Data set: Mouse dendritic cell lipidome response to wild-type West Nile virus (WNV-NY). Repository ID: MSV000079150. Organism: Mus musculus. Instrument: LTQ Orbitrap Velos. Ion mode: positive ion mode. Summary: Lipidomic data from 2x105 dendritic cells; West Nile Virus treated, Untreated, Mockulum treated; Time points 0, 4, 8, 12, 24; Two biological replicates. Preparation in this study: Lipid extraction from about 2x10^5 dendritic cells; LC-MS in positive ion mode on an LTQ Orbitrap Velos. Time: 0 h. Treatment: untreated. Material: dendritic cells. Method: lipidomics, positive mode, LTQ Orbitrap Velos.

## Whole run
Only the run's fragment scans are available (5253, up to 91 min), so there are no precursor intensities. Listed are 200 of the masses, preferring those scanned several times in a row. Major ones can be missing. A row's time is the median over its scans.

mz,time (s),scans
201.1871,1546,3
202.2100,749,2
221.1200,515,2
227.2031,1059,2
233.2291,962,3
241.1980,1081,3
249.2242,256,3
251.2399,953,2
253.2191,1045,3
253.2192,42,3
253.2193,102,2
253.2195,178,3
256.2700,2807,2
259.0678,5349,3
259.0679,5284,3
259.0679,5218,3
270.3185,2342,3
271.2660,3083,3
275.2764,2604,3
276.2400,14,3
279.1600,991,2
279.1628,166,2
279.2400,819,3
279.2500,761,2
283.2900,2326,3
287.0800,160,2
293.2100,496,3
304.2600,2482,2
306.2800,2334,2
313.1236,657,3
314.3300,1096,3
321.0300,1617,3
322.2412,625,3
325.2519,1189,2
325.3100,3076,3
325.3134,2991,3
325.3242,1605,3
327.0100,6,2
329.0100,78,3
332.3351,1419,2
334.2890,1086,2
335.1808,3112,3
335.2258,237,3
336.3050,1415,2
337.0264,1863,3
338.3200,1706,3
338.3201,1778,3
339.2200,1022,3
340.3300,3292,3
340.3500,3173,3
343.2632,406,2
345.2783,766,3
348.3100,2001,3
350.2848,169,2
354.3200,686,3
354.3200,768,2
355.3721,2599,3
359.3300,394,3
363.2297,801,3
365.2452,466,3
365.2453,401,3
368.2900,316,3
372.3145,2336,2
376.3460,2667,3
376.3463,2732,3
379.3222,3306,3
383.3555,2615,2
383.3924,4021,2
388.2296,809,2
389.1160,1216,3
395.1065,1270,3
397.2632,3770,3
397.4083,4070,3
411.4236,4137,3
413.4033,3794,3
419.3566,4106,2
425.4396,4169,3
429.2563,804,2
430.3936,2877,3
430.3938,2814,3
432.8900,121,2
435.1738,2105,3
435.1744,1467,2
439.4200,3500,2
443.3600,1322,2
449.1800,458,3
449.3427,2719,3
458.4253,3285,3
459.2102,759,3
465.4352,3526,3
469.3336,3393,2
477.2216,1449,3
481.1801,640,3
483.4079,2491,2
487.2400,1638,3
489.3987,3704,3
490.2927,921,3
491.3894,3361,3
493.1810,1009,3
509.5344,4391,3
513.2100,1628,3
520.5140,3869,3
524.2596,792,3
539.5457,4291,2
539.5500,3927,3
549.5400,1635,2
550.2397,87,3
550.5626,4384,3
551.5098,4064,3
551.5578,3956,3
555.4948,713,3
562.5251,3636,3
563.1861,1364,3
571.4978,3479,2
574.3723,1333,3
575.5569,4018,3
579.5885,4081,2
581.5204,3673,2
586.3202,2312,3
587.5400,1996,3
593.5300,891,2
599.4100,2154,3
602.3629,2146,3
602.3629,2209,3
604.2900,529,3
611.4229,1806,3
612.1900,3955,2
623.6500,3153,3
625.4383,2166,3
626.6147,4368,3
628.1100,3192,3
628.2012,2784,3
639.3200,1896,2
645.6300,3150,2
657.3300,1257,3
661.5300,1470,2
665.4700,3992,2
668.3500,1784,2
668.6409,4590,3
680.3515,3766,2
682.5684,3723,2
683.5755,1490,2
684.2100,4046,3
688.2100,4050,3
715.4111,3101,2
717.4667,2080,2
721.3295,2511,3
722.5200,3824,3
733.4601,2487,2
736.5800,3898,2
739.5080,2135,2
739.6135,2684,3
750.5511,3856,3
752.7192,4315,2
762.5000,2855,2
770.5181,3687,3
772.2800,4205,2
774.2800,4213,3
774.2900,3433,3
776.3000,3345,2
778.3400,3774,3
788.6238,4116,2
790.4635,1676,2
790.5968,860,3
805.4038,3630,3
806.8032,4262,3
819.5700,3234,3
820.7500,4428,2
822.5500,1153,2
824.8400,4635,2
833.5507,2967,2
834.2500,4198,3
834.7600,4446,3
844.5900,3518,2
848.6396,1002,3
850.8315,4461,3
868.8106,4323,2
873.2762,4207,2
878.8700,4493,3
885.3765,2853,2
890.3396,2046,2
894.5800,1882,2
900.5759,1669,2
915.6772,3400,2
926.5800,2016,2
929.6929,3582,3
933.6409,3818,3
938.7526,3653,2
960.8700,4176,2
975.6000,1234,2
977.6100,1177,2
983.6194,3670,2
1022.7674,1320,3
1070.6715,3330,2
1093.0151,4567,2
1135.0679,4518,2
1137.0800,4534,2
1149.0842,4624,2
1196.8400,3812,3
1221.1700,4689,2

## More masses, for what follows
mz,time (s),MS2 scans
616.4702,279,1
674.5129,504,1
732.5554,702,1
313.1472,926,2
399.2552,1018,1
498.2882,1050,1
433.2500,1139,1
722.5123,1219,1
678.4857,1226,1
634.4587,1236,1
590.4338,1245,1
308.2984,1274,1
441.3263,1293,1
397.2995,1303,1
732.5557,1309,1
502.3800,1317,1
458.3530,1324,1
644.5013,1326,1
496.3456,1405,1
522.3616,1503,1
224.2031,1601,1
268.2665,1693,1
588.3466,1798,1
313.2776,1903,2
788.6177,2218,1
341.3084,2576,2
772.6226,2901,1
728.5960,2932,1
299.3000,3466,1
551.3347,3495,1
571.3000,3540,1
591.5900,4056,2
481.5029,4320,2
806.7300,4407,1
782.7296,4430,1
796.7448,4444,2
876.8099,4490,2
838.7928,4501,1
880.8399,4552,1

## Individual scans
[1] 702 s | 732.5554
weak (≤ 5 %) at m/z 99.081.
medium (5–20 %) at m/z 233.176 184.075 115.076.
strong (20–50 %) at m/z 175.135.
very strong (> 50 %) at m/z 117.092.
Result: Likely PPG (12), CC(O)COC(C)COC(C)COC(C)COC(C)COC(C)COC(C)COC(C)COC(C)COC(C)COC(C)COC(C)CO (C36H74O13, [M+NH4]+). (p = 0.88). Likely class: Organooxygen compounds.
Candidates for C36H74O13 [M+NH4]+, with the chance of each: PPG (12), CC(O)COC(C)COC(C)COC(C)COC(C)COC(C)COC(C)COC(C)COC(C)COC(C)COC(C)COC(C)CO, p=88%; other, p=12%
Peaks: 99.081 = C6H11O+; 115.076 = C6H11O2+; 117.092 = C6H13O2+; 175.135 = C9H19O3+; 233.176 = C12H25O4+

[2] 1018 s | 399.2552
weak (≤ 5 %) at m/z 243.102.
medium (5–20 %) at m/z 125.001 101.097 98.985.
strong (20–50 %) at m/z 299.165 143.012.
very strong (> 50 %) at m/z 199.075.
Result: Tri(butoxyethyl)phosphate, CCCCOCCOP(=O)(OCCOCCCC)OCCOCCCC or a close isomer (C18H39O7P, [M+H]+). (p = 0.91). Likely class: Organic phosphoric acids and derivatives.
Candidates for C18H39O7P [M+H]+, with the chance of each: Tri(butoxyethyl)phosphate, CCCCOCCOP(=O)(OCCOCCCC)OCCOCCCC, p=46%; other, p=54%
Peaks: 98.985 = H4O4P+; 101.097 = C6H13O+; 125.001 = C2H6O4P+; 143.012 = C2H8O5P+; 199.075 = C6H16O5P+; 243.102 = C8H20O6P+; 299.165 = C12H28O6P+

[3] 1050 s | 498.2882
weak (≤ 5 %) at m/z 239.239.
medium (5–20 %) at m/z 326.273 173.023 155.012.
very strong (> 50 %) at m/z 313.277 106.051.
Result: Lipid LPS 16:0 (C22H44NO9P, [M+H]+); chains and positions are not fixed. (p = 0.92).
Peaks: 106.051 = C3H8NO3+; 155.012 = C3H8O5P+; 173.023 = C3H10O6P+; 239.239 = C16H31O+; 313.277 = C19H37O3+; 326.273 = C19H36NO3+

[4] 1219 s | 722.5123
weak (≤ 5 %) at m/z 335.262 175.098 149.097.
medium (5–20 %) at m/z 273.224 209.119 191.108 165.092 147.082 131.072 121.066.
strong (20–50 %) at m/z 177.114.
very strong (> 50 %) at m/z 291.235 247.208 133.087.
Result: [M+NH4]+ of C37H68O12; a weak lead is CCCCCCCCCc1ccc(OCCOCCOCCOCCOCCOCCOCCOCCOCCOCCOCCO)cc1 or something close to it. (p = 0.53). Likely class: Phenol ethers.
Candidates for C37H68O12 [M+NH4]+, with the chance of each: CCCCCCCCCc1ccc(OCCOCCOCCOCCOCCOCCOCCOCCOCCOCCOCCO)cc1, p=39%; CCCCCCC(C)(C)c1ccc(OCCOCCOCCOCCOCCOCCOCCOCCOCCOCCOCCO)cc1, p=5%; CCC(C)CCC(CC)c1ccc(OCCOCCOCCOCCOCCOCCOCCOCCOCCOCCOCCO)cc1, p=5%; CCCCCC(C)(CC)c1ccc(OCCOCCOCCOCCOCCOCCOCCOCCOCCOCCOCCO)cc1, p=4%; other, p=47%
Peaks: 121.066 = C8H9O+; 131.072 = C6H11O3+; 133.087 = C6H13O3+; 147.082 = C10H11O+; 149.097 = C10H13O+; 165.092 = C10H13O2+; 175.098 = C8H15O4+; 177.114 = C8H17O4+; 191.108 = C12H15O2+; 209.119 = C12H17O3+; 247.208 = C17H27O+; 273.224 = C19H29O+; 291.235 = C19H31O2+; 335.262 = C21H35O3+

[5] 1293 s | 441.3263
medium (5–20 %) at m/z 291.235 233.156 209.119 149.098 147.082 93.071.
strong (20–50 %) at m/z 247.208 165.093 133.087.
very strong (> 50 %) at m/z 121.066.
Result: [M+H]+ of C25H44O6; a weak lead is CCCCCCCCCc1ccc(OCCOCCOCCOCCOCCO)cc1 or something close to it. A better scan would help confirm this. (p = 0.51).
Candidates for C25H44O6 [M+H]+, with the chance of each: CCCCCCCCCc1ccc(OCCOCCOCCOCCOCCO)cc1, p=17%; CCCCCCC(C)(C)c1ccc(OCCOCCOCCOCCOCCO)cc1, p=7%; CCC(C)CCC(CC)c1ccc(OCCOCCOCCOCCOCCO)cc1, p=3%; other, p=73%
Peaks: 93.071 = C7H9+; 121.066 = C8H9O+; 147.082 = C10H11O+; 149.098 = C10H13O+; 165.093 = C10H13O2+; 209.119 = C12H17O3+; 233.156 = C15H21O2+; 247.208 = C17H27O+; 291.235 = C19H31O2+

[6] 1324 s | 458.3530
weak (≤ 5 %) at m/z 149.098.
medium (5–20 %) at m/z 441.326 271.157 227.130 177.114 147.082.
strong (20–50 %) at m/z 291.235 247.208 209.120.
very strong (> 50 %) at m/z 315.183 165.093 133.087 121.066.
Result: [M+NH4]+ of C25H44O6; a weak lead is CCCCCCC(C)(C)c1ccc(OCCOCCOCCOCCOCCO)cc1 or something close to it. (p = 0.52). Likely class: Benzene and substituted derivatives.
Candidates for C25H44O6 [M+NH4]+, with the chance of each: CCCCCCC(C)(C)c1ccc(OCCOCCOCCOCCOCCO)cc1, p=26%; CCCCCCCCCc1ccc(OCCOCCOCCOCCOCCO)cc1, p=11%; CCCCCC(C)(CC)c1ccc(OCCOCCOCCOCCOCCO)cc1, p=4%; CCC(C)CCC(CC)c1ccc(OCCOCCOCCOCCOCCO)cc1, p=4%; other, p=55%
Peaks: 121.066 = C8H9O+; 147.082 = C10H11O+; 149.098 = C10H13O+; 165.093 = C10H13O2+; 209.120 = C12H17O3+; 227.130 = C12H19O4+; 247.208 = C17H27O+; 271.157 = C14H23O5+; 315.183 = C16H27O6+; 441.326 = C25H45O6+ loss of NH3

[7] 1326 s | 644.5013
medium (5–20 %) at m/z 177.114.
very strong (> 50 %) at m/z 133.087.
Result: [M+NH4]+ of C32H66O11; a weak lead is CCCCCCCCCCCCOCCOCCOCCOCCOCCOCCOCCOCCOCCOCCO or something close to it. (p = 0.68). Likely class: Organooxygen compounds.
Peaks: 133.087 = C6H13O3+; 177.114 = C8H17O4+

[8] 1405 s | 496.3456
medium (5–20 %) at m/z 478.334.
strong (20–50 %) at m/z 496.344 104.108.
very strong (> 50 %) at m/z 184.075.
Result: Fragments are those of a lysophosphatidylcholine. Mass fits LPC 16:0, C24H50NO7P, as [M+H]+. Branching and the place of the chain on the backbone are not determined.
Peaks: 104.108 = C5H14NO+; 184.075 = C5H15NO4P+; 478.334 = C24H49NO6P+ loss of H2O; 496.344 = C24H51NO7P+ (precursor)

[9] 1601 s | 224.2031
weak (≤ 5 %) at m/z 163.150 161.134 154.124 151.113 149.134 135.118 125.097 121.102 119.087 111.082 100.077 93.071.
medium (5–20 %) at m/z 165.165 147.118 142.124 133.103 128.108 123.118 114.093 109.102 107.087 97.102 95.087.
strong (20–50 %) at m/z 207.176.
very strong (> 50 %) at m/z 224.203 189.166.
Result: A weak lead: FA 14:2 amide, C14H25NO, [M+H]+. (p = 0.75).
Peaks: 93.071 = C7H9+; 95.087 = C7H11+; 97.102 = C7H13+; 100.077 = C5H10NO+; 107.087 = C8H11+; 109.102 = C8H13+; 111.082 = C7H11O+; 114.093 = C6H12NO+; 119.087 = C9H11+; 121.102 = C9H13+; 123.118 = C9H15+; 125.097 = C8H13O+ loss of C6H13N; 128.108 = C7H14NO+ loss of C7H12; 135.118 = C10H15+ loss of C4H11NO; 142.124 = C8H16NO+ loss of C6H10; 147.118 = C11H15+; 149.134 = C11H17+ loss of C3H9NO; 151.113 = C10H15O+ loss of C4H11N; 154.124 = C9H16NO+ loss of C5H10; 161.134 = C12H17+; 163.150 = C12H19+ loss of C2H7NO; 165.165 = C12H21+ loss of C2H5NO; 189.166 = C14H21+ loss of H2O + NH3; 207.176 = C14H23O+ loss of NH3; 224.203 = C14H26NO+ (precursor)

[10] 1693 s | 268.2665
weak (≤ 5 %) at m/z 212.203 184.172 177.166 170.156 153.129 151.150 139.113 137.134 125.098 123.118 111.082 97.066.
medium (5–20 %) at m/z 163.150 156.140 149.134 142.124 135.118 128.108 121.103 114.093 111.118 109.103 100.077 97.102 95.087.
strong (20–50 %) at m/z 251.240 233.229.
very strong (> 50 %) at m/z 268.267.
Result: A weak lead: FA 17:1 amide, C17H33NO, [M+H]+. (p = 0.75).
Peaks: 95.087 = C7H11+; 97.066 = C6H9O+; 97.102 = C7H13+; 100.077 = C5H10NO+; 109.103 = C8H13+; 111.082 = C7H11O+; 111.118 = C8H15+; 114.093 = C6H12NO+; 121.103 = C9H13+; 123.118 = C9H15+; 125.098 = C8H13O+; 128.108 = C7H14NO+; 135.118 = C10H15+; 137.134 = C10H17+; 139.113 = C9H15O+; 142.124 = C8H16NO+; 151.150 = C11H19+; 153.129 = C10H17O+; 156.140 = C9H18NO+; 170.156 = C10H20NO+ loss of C7H14; 184.172 = C11H22NO+ loss of C6H12; 212.203 = C13H26NO+ loss of C4H8; 233.229 = C17H29+ loss of H2O + NH3; 251.240 = C17H31O+ loss of NH3; 268.267 = C17H34NO+ (precursor)

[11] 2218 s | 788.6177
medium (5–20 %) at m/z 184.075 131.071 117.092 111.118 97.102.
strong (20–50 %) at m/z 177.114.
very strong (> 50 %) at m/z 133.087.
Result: [M+NH4]+ of C40H82O13; a weak lead is CCCCCCCCCCCCCCCCOCCOCCOCCOCCOCCOCCOCCOCCOCCOCCOCCOCCO or something close to it. (p = 0.52). Likely class: Organooxygen compounds.
Candidates for C40H82O13 [M+NH4]+, with the chance of each: CCCCCCCCCCCCCCCCOCCOCCOCCOCCOCCOCCOCCOCCOCCOCCOCCOCCO, p=41%; CCCCCCCCC(CCCCCC)COCCOCCOCCOCCOCCOCCOCCOCCOCCOCCOCCOCCO, p=4%; other, p=55%
Peaks: 97.102 = C7H13+; 111.118 = C8H15+; 117.092 = C6H13O2+; 131.071 = C6H11O3+; 133.087 = C6H13O3+; 177.114 = C8H17O4+

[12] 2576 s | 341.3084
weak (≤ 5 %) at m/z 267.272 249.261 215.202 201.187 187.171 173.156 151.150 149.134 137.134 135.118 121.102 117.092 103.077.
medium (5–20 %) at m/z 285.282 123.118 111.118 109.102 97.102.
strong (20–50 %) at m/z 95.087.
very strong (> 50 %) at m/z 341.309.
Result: Likely the lipid MG 18:0 (C21H42O4, [M+H-H2O]+). (p = 0.82).
Peaks: 95.087 = C7H11+; 97.102 = C7H13+; 103.077 = C5H11O2+; 109.102 = C8H13+; 111.118 = C8H15+; 117.092 = C6H13O2+; 121.102 = C9H13+; 123.118 = C9H15+; 135.118 = C10H15+; 137.134 = C10H17+; 149.134 = C11H17+; 151.150 = C11H19+; 173.156 = C10H21O2+; 187.171 = C11H23O2+; 201.187 = C12H25O2+; 215.202 = C13H27O2+; 249.261 = C18H33+ loss of C3H8O3; 267.272 = C18H35O+ loss of C3H6O2; 285.282 = C18H37O2+ loss of C3H4O; 341.309 = C21H41O3+ (precursor)

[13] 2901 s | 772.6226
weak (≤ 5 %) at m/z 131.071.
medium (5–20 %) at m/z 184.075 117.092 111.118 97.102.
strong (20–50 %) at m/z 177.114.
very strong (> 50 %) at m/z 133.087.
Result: [M+NH4]+ of C40H82O12; a weak lead is CCCCCCCCCCCCCCCCCCOCCOCCOCCOCCOCCOCCOCCOCCOCCOCCOCCO or something close to it. (p = 0.52). Likely class: Organooxygen compounds.
Candidates for C40H82O12 [M+NH4]+, with the chance of each: CCCCCCCCCCCCCCCCCCOCCOCCOCCOCCOCCOCCOCCOCCOCCOCCOCCO, p=36%; other, p=64%
Peaks: 97.102 = C7H13+; 111.118 = C8H15+; 117.092 = C6H13O2+; 131.071 = C6H11O3+; 133.087 = C6H13O3+; 177.114 = C8H17O4+

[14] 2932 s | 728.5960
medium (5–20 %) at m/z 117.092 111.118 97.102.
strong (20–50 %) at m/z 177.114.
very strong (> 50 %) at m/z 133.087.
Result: [M+NH4]+ of C38H78O11; a weak lead is CCCCCCCCCCCCCCCCCCOCCOCCOCCOCCOCCOCCOCCOCCOCCOCCO or something close to it. (p = 0.52). Likely class: Organooxygen compounds.
Candidates for C38H78O11 [M+NH4]+, with the chance of each: CCCCCCCCCCCCCCCCCCOCCOCCOCCOCCOCCOCCOCCOCCOCCOCCO, p=37%; other, p=63%
Peaks: 97.102 = C7H13+; 111.118 = C8H15+; 117.092 = C6H13O2+

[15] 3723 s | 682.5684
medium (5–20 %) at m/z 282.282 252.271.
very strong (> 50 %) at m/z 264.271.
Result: Likely the lipid HexCer 34:1;O2 (C40H77NO8, [M+H-H2O]+). (p = 0.81).
Peaks: 252.271 = C17H34N+; 264.271 = C18H34N+; 282.282 = C18H36NO+

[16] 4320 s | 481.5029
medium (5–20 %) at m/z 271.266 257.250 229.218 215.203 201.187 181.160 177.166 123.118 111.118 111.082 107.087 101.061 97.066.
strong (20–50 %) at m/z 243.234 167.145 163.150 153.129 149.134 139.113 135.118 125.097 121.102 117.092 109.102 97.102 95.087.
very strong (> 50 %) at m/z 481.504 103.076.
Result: [M+H]+ of C32H64O2; a weak lead is Methyl hentriacontanoate, CCCCCCCCCCCCCCCCCCCCCCCCCCCCCCC(=O)OC or something close to it. (p = 0.51). Likely class: Fatty Acyls.
Candidates for C32H64O2 [M+H]+, with the chance of each: Methyl hentriacontanoate, CCCCCCCCCCCCCCCCCCCCCCCCCCCCCCC(=O)OC, p=21%; ethyl triacontanoate, CCCCCCCCCCCCCCCCCCCCCCCCCCCCCC(=O)OCC, p=5%; hexyl hexacosanoate, CCCCCCCCCCCCCCCCCCCCCCCCCC(=O)OCCCCCC, p=4%; other, p=70%
Peaks: 95.087 = C7H11+; 97.066 = C6H9O+; 97.102 = C7H13+; 101.061 = C5H9O2+; 103.076 = C5H11O2+; 107.087 = C8H11+; 109.102 = C8H13+; 111.082 = C7H11O+; 111.118 = C8H15+; 117.092 = C6H13O2+; 121.102 = C9H13+; 123.118 = C9H15+; 125.097 = C8H13O+; 135.118 = C10H15+; 139.113 = C9H15O+; 149.134 = C11H17+; 153.129 = C10H17O+; 163.150 = C12H19+; 167.145 = C11H19O+; 177.166 = C13H21+; 181.160 = C12H21O+; 201.187 = C12H25O2+; 215.203 = C13H27O2+; 229.218 = C14H29O2+; 243.234 = C15H31O2+; 257.250 = C16H33O2+; 271.266 = C17H35O2+; 481.504 = C32H65O2+ (precursor)

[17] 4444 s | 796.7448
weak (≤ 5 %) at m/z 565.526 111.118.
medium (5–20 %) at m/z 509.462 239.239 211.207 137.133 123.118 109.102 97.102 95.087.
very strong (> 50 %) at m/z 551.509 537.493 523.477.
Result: Level 3: TG 46:0 | C49H94O6 | [M+NH4]+. Sum composition; the individual chains are not resolved.
Peaks: 95.087 = C7H11+; 97.102 = C7H13+; 109.102 = C8H13+; 111.118 = C8H15+; 123.118 = C9H15+; 137.133 = C10H17+; 211.207 = C14H27O+; 239.239 = C16H31O+; 509.462 = C32H61O4+; 523.477 = C33H63O4+; 537.493 = C34H65O4+; 551.509 = C35H67O4+; 565.526 = C36H69O4+

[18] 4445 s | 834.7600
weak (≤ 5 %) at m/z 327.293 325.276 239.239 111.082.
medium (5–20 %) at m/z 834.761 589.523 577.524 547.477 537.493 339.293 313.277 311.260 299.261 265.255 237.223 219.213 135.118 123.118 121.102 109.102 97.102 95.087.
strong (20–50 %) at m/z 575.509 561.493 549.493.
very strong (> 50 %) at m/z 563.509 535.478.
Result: Lipid: TG 49:2 (C52H96O6, [M+NH4]+).
Peaks: 95.087 = C7H11+; 97.102 = C7H13+; 109.102 = C8H13+; 111.082 = C7H11O+; 121.102 = C9H13+; 123.118 = C9H15+; 135.118 = C10H15+; 219.213 = C16H27+; 237.223 = C16H29O+; 239.239 = C16H31O+; 265.255 = C18H33O+; 299.261 = C18H35O3+; 311.260 = C19H35O3+; 313.277 = C19H37O3+; 325.276 = C20H37O3+; 327.293 = C20H39O3+; 339.293 = C21H39O3+; 535.478 = C34H63O4+; 537.493 = C34H65O4+; 547.477 = C35H63O4+; 549.493 = C35H65O4+; 561.493 = C36H65O4+; 563.509 = C36H67O4+; 575.509 = C37H67O4+; 577.524 = C37H69O4+; 589.523 = C38H69O4+; 834.761 = C52H100NO6+ (precursor)

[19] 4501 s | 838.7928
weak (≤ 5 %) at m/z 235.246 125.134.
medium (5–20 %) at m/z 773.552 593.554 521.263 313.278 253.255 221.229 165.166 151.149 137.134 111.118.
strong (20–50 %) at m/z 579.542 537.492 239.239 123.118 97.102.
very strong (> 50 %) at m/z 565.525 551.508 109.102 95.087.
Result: Lipid: TG 49:0 (C52H100O6, [M+NH4]+).
Peaks: 95.087 = C7H11+; 97.102 = C7H13+; 109.102 = C8H13+; 111.118 = C8H15+; 123.118 = C9H15+; 125.134 = C9H17+; 137.134 = C10H17+; 151.149 = C11H19+; 165.166 = C12H21+; 221.229 = C16H29+; 235.246 = C17H31+; 239.239 = C16H31O+; 253.255 = C17H33O+; 313.278 = C19H37O3+; 537.492 = C34H65O4+; 551.508 = C35H67O4+; 565.525 = C36H69O4+; 579.542 = C37H71O4+; 593.554 = C38H73O4+

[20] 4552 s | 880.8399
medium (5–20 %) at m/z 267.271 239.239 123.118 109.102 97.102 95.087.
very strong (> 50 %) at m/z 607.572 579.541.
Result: Lipid: TG 52:0 (C55H106O6, [M+NH4]+). Only the total of carbons and double bonds is known.
Peaks: 95.087 = C7H11+; 97.102 = C7H13+; 109.102 = C8H13+; 123.118 = C9H15+; 239.239 = C16H31O+; 267.271 = C18H35O+; 579.541 = C37H71O4+; 607.572 = C39H75O4+

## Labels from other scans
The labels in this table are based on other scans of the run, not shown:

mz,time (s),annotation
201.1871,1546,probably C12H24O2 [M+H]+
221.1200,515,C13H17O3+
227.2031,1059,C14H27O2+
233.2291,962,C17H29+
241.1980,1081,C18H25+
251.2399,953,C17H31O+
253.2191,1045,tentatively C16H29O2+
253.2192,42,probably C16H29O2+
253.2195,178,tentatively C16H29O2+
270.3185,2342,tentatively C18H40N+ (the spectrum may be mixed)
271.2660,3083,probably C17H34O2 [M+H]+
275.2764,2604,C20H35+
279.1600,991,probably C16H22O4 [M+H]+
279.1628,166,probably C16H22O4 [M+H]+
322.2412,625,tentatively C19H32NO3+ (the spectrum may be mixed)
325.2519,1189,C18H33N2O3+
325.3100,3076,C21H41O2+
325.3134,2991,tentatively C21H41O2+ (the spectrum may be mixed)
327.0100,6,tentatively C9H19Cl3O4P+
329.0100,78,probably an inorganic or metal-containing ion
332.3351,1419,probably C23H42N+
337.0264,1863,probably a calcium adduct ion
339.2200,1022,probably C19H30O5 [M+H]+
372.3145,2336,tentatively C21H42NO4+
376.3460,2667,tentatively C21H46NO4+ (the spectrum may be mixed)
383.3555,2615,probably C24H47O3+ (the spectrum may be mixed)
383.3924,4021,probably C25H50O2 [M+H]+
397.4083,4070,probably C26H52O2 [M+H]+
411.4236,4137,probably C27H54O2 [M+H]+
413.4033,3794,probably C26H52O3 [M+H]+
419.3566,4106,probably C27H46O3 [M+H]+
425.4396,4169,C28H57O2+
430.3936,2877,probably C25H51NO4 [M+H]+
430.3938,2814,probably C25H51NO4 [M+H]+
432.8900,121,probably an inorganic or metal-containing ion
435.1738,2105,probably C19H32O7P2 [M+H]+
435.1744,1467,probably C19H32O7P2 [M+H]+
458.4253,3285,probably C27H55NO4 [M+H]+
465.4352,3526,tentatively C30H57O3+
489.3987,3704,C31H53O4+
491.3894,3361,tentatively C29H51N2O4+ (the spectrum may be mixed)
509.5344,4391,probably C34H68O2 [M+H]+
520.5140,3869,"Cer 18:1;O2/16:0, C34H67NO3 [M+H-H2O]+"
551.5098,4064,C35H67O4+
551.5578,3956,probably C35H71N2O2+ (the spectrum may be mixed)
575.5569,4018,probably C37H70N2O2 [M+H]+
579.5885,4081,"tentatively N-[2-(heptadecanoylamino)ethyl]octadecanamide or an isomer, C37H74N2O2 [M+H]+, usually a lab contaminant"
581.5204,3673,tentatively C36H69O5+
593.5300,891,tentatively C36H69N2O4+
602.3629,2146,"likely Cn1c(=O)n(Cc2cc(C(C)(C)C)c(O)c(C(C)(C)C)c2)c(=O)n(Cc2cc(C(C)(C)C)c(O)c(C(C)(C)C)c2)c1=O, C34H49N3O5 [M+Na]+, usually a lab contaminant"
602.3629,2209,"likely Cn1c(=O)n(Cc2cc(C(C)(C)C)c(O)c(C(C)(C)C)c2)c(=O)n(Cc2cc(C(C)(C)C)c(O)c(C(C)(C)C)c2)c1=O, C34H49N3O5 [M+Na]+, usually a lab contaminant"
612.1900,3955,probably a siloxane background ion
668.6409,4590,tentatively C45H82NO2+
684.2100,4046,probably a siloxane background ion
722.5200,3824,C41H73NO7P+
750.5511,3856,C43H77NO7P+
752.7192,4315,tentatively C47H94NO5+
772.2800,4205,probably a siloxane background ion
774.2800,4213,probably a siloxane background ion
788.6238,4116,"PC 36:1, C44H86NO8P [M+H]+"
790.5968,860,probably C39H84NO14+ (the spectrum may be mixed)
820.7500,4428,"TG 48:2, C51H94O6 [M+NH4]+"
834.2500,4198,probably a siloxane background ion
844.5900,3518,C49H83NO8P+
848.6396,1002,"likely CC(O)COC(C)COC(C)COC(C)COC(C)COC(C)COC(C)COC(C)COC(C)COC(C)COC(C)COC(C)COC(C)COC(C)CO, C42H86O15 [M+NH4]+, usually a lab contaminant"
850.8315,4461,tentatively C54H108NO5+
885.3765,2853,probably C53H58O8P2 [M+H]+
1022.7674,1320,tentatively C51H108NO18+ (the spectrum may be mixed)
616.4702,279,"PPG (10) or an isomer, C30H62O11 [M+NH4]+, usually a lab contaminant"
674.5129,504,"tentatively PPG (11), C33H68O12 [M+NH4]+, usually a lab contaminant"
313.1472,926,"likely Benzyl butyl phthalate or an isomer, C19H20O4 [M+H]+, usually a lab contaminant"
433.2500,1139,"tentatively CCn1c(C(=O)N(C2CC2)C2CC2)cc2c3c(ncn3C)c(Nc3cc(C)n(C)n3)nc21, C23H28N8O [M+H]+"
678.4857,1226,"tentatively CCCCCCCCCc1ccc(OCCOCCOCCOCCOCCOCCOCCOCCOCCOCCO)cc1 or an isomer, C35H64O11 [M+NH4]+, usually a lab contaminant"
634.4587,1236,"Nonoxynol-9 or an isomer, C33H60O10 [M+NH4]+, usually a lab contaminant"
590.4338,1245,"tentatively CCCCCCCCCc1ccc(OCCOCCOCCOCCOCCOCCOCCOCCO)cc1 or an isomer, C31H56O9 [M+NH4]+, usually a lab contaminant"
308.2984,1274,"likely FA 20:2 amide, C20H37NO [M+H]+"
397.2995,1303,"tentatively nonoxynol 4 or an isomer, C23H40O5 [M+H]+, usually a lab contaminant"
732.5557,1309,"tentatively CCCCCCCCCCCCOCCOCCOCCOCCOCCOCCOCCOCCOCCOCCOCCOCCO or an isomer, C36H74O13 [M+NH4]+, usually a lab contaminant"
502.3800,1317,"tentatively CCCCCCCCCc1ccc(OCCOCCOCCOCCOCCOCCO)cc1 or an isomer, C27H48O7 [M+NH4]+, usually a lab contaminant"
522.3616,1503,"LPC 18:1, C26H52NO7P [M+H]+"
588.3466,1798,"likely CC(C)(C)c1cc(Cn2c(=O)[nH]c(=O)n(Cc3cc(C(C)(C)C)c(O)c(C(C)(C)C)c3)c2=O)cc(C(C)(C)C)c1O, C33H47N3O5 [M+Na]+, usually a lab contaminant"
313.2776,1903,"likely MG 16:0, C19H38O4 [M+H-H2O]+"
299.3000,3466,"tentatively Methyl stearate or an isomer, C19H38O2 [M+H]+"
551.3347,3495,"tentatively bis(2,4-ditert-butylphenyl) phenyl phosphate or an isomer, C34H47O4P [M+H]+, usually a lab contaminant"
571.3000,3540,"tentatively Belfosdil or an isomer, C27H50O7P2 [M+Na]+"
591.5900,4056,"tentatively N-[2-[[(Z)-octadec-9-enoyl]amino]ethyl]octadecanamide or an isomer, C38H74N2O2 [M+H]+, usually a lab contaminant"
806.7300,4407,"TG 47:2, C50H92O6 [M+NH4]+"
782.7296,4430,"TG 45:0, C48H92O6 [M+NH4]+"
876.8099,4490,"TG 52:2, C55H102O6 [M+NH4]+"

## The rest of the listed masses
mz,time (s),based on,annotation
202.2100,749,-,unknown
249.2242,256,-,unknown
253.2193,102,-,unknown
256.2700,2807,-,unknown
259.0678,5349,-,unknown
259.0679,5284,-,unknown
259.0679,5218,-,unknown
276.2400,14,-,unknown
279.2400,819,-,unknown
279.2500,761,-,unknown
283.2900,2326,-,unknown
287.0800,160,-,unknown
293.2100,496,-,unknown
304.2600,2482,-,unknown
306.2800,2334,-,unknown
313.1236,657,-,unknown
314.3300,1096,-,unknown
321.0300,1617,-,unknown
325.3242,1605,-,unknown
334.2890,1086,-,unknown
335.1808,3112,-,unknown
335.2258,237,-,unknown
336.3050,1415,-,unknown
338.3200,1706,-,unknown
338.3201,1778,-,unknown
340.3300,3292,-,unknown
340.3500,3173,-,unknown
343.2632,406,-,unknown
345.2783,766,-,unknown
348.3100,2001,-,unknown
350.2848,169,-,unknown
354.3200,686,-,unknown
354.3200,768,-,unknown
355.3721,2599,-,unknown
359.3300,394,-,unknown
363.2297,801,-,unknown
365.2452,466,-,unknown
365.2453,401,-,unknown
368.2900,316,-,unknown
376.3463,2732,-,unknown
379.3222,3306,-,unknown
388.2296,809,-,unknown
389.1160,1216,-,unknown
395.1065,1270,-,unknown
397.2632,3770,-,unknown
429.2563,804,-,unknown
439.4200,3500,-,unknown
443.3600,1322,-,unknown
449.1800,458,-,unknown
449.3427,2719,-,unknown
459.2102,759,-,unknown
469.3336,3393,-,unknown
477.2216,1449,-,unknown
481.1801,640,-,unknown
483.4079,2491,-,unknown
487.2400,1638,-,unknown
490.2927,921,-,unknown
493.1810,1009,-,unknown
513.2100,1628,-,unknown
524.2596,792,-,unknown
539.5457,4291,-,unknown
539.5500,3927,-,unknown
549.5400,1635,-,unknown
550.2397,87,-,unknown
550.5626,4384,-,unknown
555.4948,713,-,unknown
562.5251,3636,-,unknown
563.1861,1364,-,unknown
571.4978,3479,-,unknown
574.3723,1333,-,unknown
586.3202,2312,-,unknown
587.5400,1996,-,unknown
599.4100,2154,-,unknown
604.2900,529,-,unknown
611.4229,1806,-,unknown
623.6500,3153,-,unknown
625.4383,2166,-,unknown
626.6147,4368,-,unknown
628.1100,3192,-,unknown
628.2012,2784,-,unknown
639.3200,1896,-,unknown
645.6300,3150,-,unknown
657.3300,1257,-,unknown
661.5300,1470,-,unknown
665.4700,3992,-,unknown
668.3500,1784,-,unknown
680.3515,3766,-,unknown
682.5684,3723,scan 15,"likely HexCer 34:1;O2, C40H77NO8 [M+H-H2O]+"
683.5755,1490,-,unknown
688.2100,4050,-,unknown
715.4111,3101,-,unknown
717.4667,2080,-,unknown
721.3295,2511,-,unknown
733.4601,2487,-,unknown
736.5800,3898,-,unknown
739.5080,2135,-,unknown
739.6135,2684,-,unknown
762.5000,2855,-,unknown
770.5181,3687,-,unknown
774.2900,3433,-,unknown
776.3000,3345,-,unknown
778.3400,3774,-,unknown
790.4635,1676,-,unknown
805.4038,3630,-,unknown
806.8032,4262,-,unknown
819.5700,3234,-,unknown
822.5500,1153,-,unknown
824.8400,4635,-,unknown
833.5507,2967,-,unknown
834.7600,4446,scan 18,"TG 49:2, C52H96O6 [M+NH4]+"
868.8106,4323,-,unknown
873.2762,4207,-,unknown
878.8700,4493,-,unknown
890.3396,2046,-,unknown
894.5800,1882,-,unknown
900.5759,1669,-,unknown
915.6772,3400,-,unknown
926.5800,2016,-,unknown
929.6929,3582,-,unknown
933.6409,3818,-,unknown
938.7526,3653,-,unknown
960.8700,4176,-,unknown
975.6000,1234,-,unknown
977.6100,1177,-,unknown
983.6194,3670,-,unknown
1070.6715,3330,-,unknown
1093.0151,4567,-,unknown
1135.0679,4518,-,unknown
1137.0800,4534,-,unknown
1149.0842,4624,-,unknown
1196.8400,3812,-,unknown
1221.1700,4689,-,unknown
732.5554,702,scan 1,"likely PPG (12), C36H74O13 [M+NH4]+, usually a lab contaminant"
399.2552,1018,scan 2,"Tri(butoxyethyl)phosphate or an isomer, C18H39O7P [M+H]+, usually a lab contaminant"
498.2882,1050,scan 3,"LPS 16:0, C22H44NO9P [M+H]+"
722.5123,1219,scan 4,"tentatively CCCCCCCCCc1ccc(OCCOCCOCCOCCOCCOCCOCCOCCOCCOCCOCCO)cc1 or an isomer, C37H68O12 [M+NH4]+, usually a lab contaminant"
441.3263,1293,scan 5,"tentatively CCCCCCCCCc1ccc(OCCOCCOCCOCCOCCO)cc1 or an isomer, C25H44O6 [M+H]+, usually a lab contaminant"
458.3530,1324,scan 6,"tentatively CCCCCCC(C)(C)c1ccc(OCCOCCOCCOCCOCCO)cc1 or an isomer, C25H44O6 [M+NH4]+, usually a lab contaminant"
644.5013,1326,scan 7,"tentatively CCCCCCCCCCCCOCCOCCOCCOCCOCCOCCOCCOCCOCCOCCO or an isomer, C32H66O11 [M+NH4]+, usually a lab contaminant"
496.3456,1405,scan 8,"LPC 16:0, C24H50NO7P [M+H]+"
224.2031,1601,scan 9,"tentatively FA 14:2 amide, C14H25NO [M+H]+"
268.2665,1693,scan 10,"tentatively FA 17:1 amide, C17H33NO [M+H]+, usually a lab contaminant"
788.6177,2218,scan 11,"tentatively CCCCCCCCCCCCCCCCOCCOCCOCCOCCOCCOCCOCCOCCOCCOCCOCCOCCO or an isomer, C40H82O13 [M+NH4]+, usually a lab contaminant"
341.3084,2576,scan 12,"likely MG 18:0, C21H42O4 [M+H-H2O]+"
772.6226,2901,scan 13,"tentatively CCCCCCCCCCCCCCCCCCOCCOCCOCCOCCOCCOCCOCCOCCOCCOCCOCCO or an isomer, C40H82O12 [M+NH4]+, usually a lab contaminant"
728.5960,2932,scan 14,"tentatively CCCCCCCCCCCCCCCCCCOCCOCCOCCOCCOCCOCCOCCOCCOCCOCCO or an isomer, C38H78O11 [M+NH4]+, usually a lab contaminant"
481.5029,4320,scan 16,"tentatively Methyl hentriacontanoate or an isomer, C32H64O2 [M+H]+"
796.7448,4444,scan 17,"TG 46:0, C49H94O6 [M+NH4]+"
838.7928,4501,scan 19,"TG 49:0, C52H100O6 [M+NH4]+"
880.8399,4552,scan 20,"TG 52:0, C55H106O6 [M+NH4]+"

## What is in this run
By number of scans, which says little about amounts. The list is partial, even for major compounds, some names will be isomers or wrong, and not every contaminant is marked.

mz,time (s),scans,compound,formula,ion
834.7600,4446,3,TG 49:2,C52H96O6,[M+NH4]+
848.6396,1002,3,"likely CC(O)COC(C)COC(C)COC(C)COC(C)COC(C)COC(C)COC(C)COC(C)COC(C)COC(C)COC(C)COC(C)COC(C)CO, usually a lab contaminant",C42H86O15,[M+NH4]+
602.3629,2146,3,"likely Cn1c(=O)n(Cc2cc(C(C)(C)C)c(O)c(C(C)(C)C)c2)c(=O)n(Cc2cc(C(C)(C)C)c(O)c(C(C)(C)C)c2)c1=O, usually a lab contaminant",C34H49N3O5,[M+Na]+
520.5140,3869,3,Cer 18:1;O2/16:0,C34H67NO3,[M+H-H2O]+
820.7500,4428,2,TG 48:2,C51H94O6,[M+NH4]+
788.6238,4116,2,PC 36:1,C44H86NO8P,[M+H]+
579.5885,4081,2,"tentatively N-[2-(heptadecanoylamino)ethyl]octadecanamide or an isomer, usually a lab contaminant",C37H74N2O2,[M+H]+
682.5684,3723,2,likely HexCer 34:1;O2,C40H77NO8,[M+H-H2O]+
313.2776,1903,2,likely MG 16:0,C19H38O4,[M+H-H2O]+
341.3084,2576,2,likely MG 18:0,C21H42O4,[M+H-H2O]+
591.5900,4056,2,"tentatively N-[2-[[(Z)-octadec-9-enoyl]amino]ethyl]octadecanamide or an isomer, usually a lab contaminant",C38H74N2O2,[M+H]+
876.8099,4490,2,TG 52:2,C55H102O6,[M+NH4]+
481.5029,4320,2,tentatively Methyl hentriacontanoate or an isomer,C32H64O2,[M+H]+
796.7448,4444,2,TG 46:0,C49H94O6,[M+NH4]+
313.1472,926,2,"likely Benzyl butyl phthalate or an isomer, usually a lab contaminant",C19H20O4,[M+H]+
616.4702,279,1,"PPG (10) or an isomer, usually a lab contaminant",C30H62O11,[M+NH4]+
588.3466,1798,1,"likely CC(C)(C)c1cc(Cn2c(=O)[nH]c(=O)n(Cc3cc(C(C)(C)C)c(O)c(C(C)(C)C)c3)c2=O)cc(C(C)(C)C)c1O, usually a lab contaminant",C33H47N3O5,[M+Na]+
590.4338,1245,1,"tentatively CCCCCCCCCc1ccc(OCCOCCOCCOCCOCCOCCOCCOCCO)cc1 or an isomer, usually a lab contaminant",C31H56O9,[M+NH4]+
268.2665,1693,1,"tentatively FA 17:1 amide, usually a lab contaminant",C17H33NO,[M+H]+
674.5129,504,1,"tentatively PPG (11), usually a lab contaminant",C33H68O12,[M+NH4]+
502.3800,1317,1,"tentatively CCCCCCCCCc1ccc(OCCOCCOCCOCCOCCOCCO)cc1 or an isomer, usually a lab contaminant",C27H48O7,[M+NH4]+
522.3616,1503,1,LPC 18:1,C26H52NO7P,[M+H]+
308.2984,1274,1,likely FA 20:2 amide,C20H37NO,[M+H]+
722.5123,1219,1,"tentatively CCCCCCCCCc1ccc(OCCOCCOCCOCCOCCOCCOCCOCCOCCOCCOCCO)cc1 or an isomer, usually a lab contaminant",C37H68O12,[M+NH4]+
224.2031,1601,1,tentatively FA 14:2 amide,C14H25NO,[M+H]+
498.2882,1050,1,LPS 16:0,C22H44NO9P,[M+H]+
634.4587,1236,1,"Nonoxynol-9 or an isomer, usually a lab contaminant",C33H60O10,[M+NH4]+
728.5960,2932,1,"tentatively CCCCCCCCCCCCCCCCCCOCCOCCOCCOCCOCCOCCOCCOCCOCCOCCO or an isomer, usually a lab contaminant",C38H78O11,[M+NH4]+
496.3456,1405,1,LPC 16:0,C24H50NO7P,[M+H]+
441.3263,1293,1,"tentatively CCCCCCCCCc1ccc(OCCOCCOCCOCCOCCO)cc1 or an isomer, usually a lab contaminant",C25H44O6,[M+H]+
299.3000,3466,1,tentatively Methyl stearate or an isomer,C19H38O2,[M+H]+
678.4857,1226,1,"tentatively CCCCCCCCCc1ccc(OCCOCCOCCOCCOCCOCCOCCOCCOCCOCCO)cc1 or an isomer, usually a lab contaminant",C35H64O11,[M+NH4]+
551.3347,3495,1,"tentatively bis(2,4-ditert-butylphenyl) phenyl phosphate or an isomer, usually a lab contaminant",C34H47O4P,[M+H]+
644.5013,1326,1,"tentatively CCCCCCCCCCCCOCCOCCOCCOCCOCCOCCOCCOCCOCCOCCO or an isomer, usually a lab contaminant",C32H66O11,[M+NH4]+
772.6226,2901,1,"tentatively CCCCCCCCCCCCCCCCCCOCCOCCOCCOCCOCCOCCOCCOCCOCCOCCOCCO or an isomer, usually a lab contaminant",C40H82O12,[M+NH4]+
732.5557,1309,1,"tentatively CCCCCCCCCCCCOCCOCCOCCOCCOCCOCCOCCOCCOCCOCCOCCOCCO or an isomer, usually a lab contaminant",C36H74O13,[M+NH4]+
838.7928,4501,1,TG 49:0,C52H100O6,[M+NH4]+
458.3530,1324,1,"tentatively CCCCCCC(C)(C)c1ccc(OCCOCCOCCOCCOCCO)cc1 or an isomer, usually a lab contaminant",C25H44O6,[M+NH4]+
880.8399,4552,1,TG 52:0,C55H106O6,[M+NH4]+
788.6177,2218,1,"tentatively CCCCCCCCCCCCCCCCOCCOCCOCCOCCOCCOCCOCCOCCOCCOCCOCCOCCO or an isomer, usually a lab contaminant",C40H82O13,[M+NH4]+
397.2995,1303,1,"tentatively nonoxynol 4 or an isomer, usually a lab contaminant",C23H40O5,[M+H]+
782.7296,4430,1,TG 45:0,C48H92O6,[M+NH4]+
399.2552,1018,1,"Tri(butoxyethyl)phosphate or an isomer, usually a lab contaminant",C18H39O7P,[M+H]+
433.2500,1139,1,tentatively CCn1c(C(=O)N(C2CC2)C2CC2)cc2c3c(ncn3C)c(Nc3cc(C)n(C)n3)nc21,C23H28N8O,[M+H]+
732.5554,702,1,"likely PPG (12), usually a lab contaminant",C36H74O13,[M+NH4]+
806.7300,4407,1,TG 47:2,C50H92O6,[M+NH4]+
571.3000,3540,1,tentatively Belfosdil or an isomer,C27H50O7P2,[M+Na]+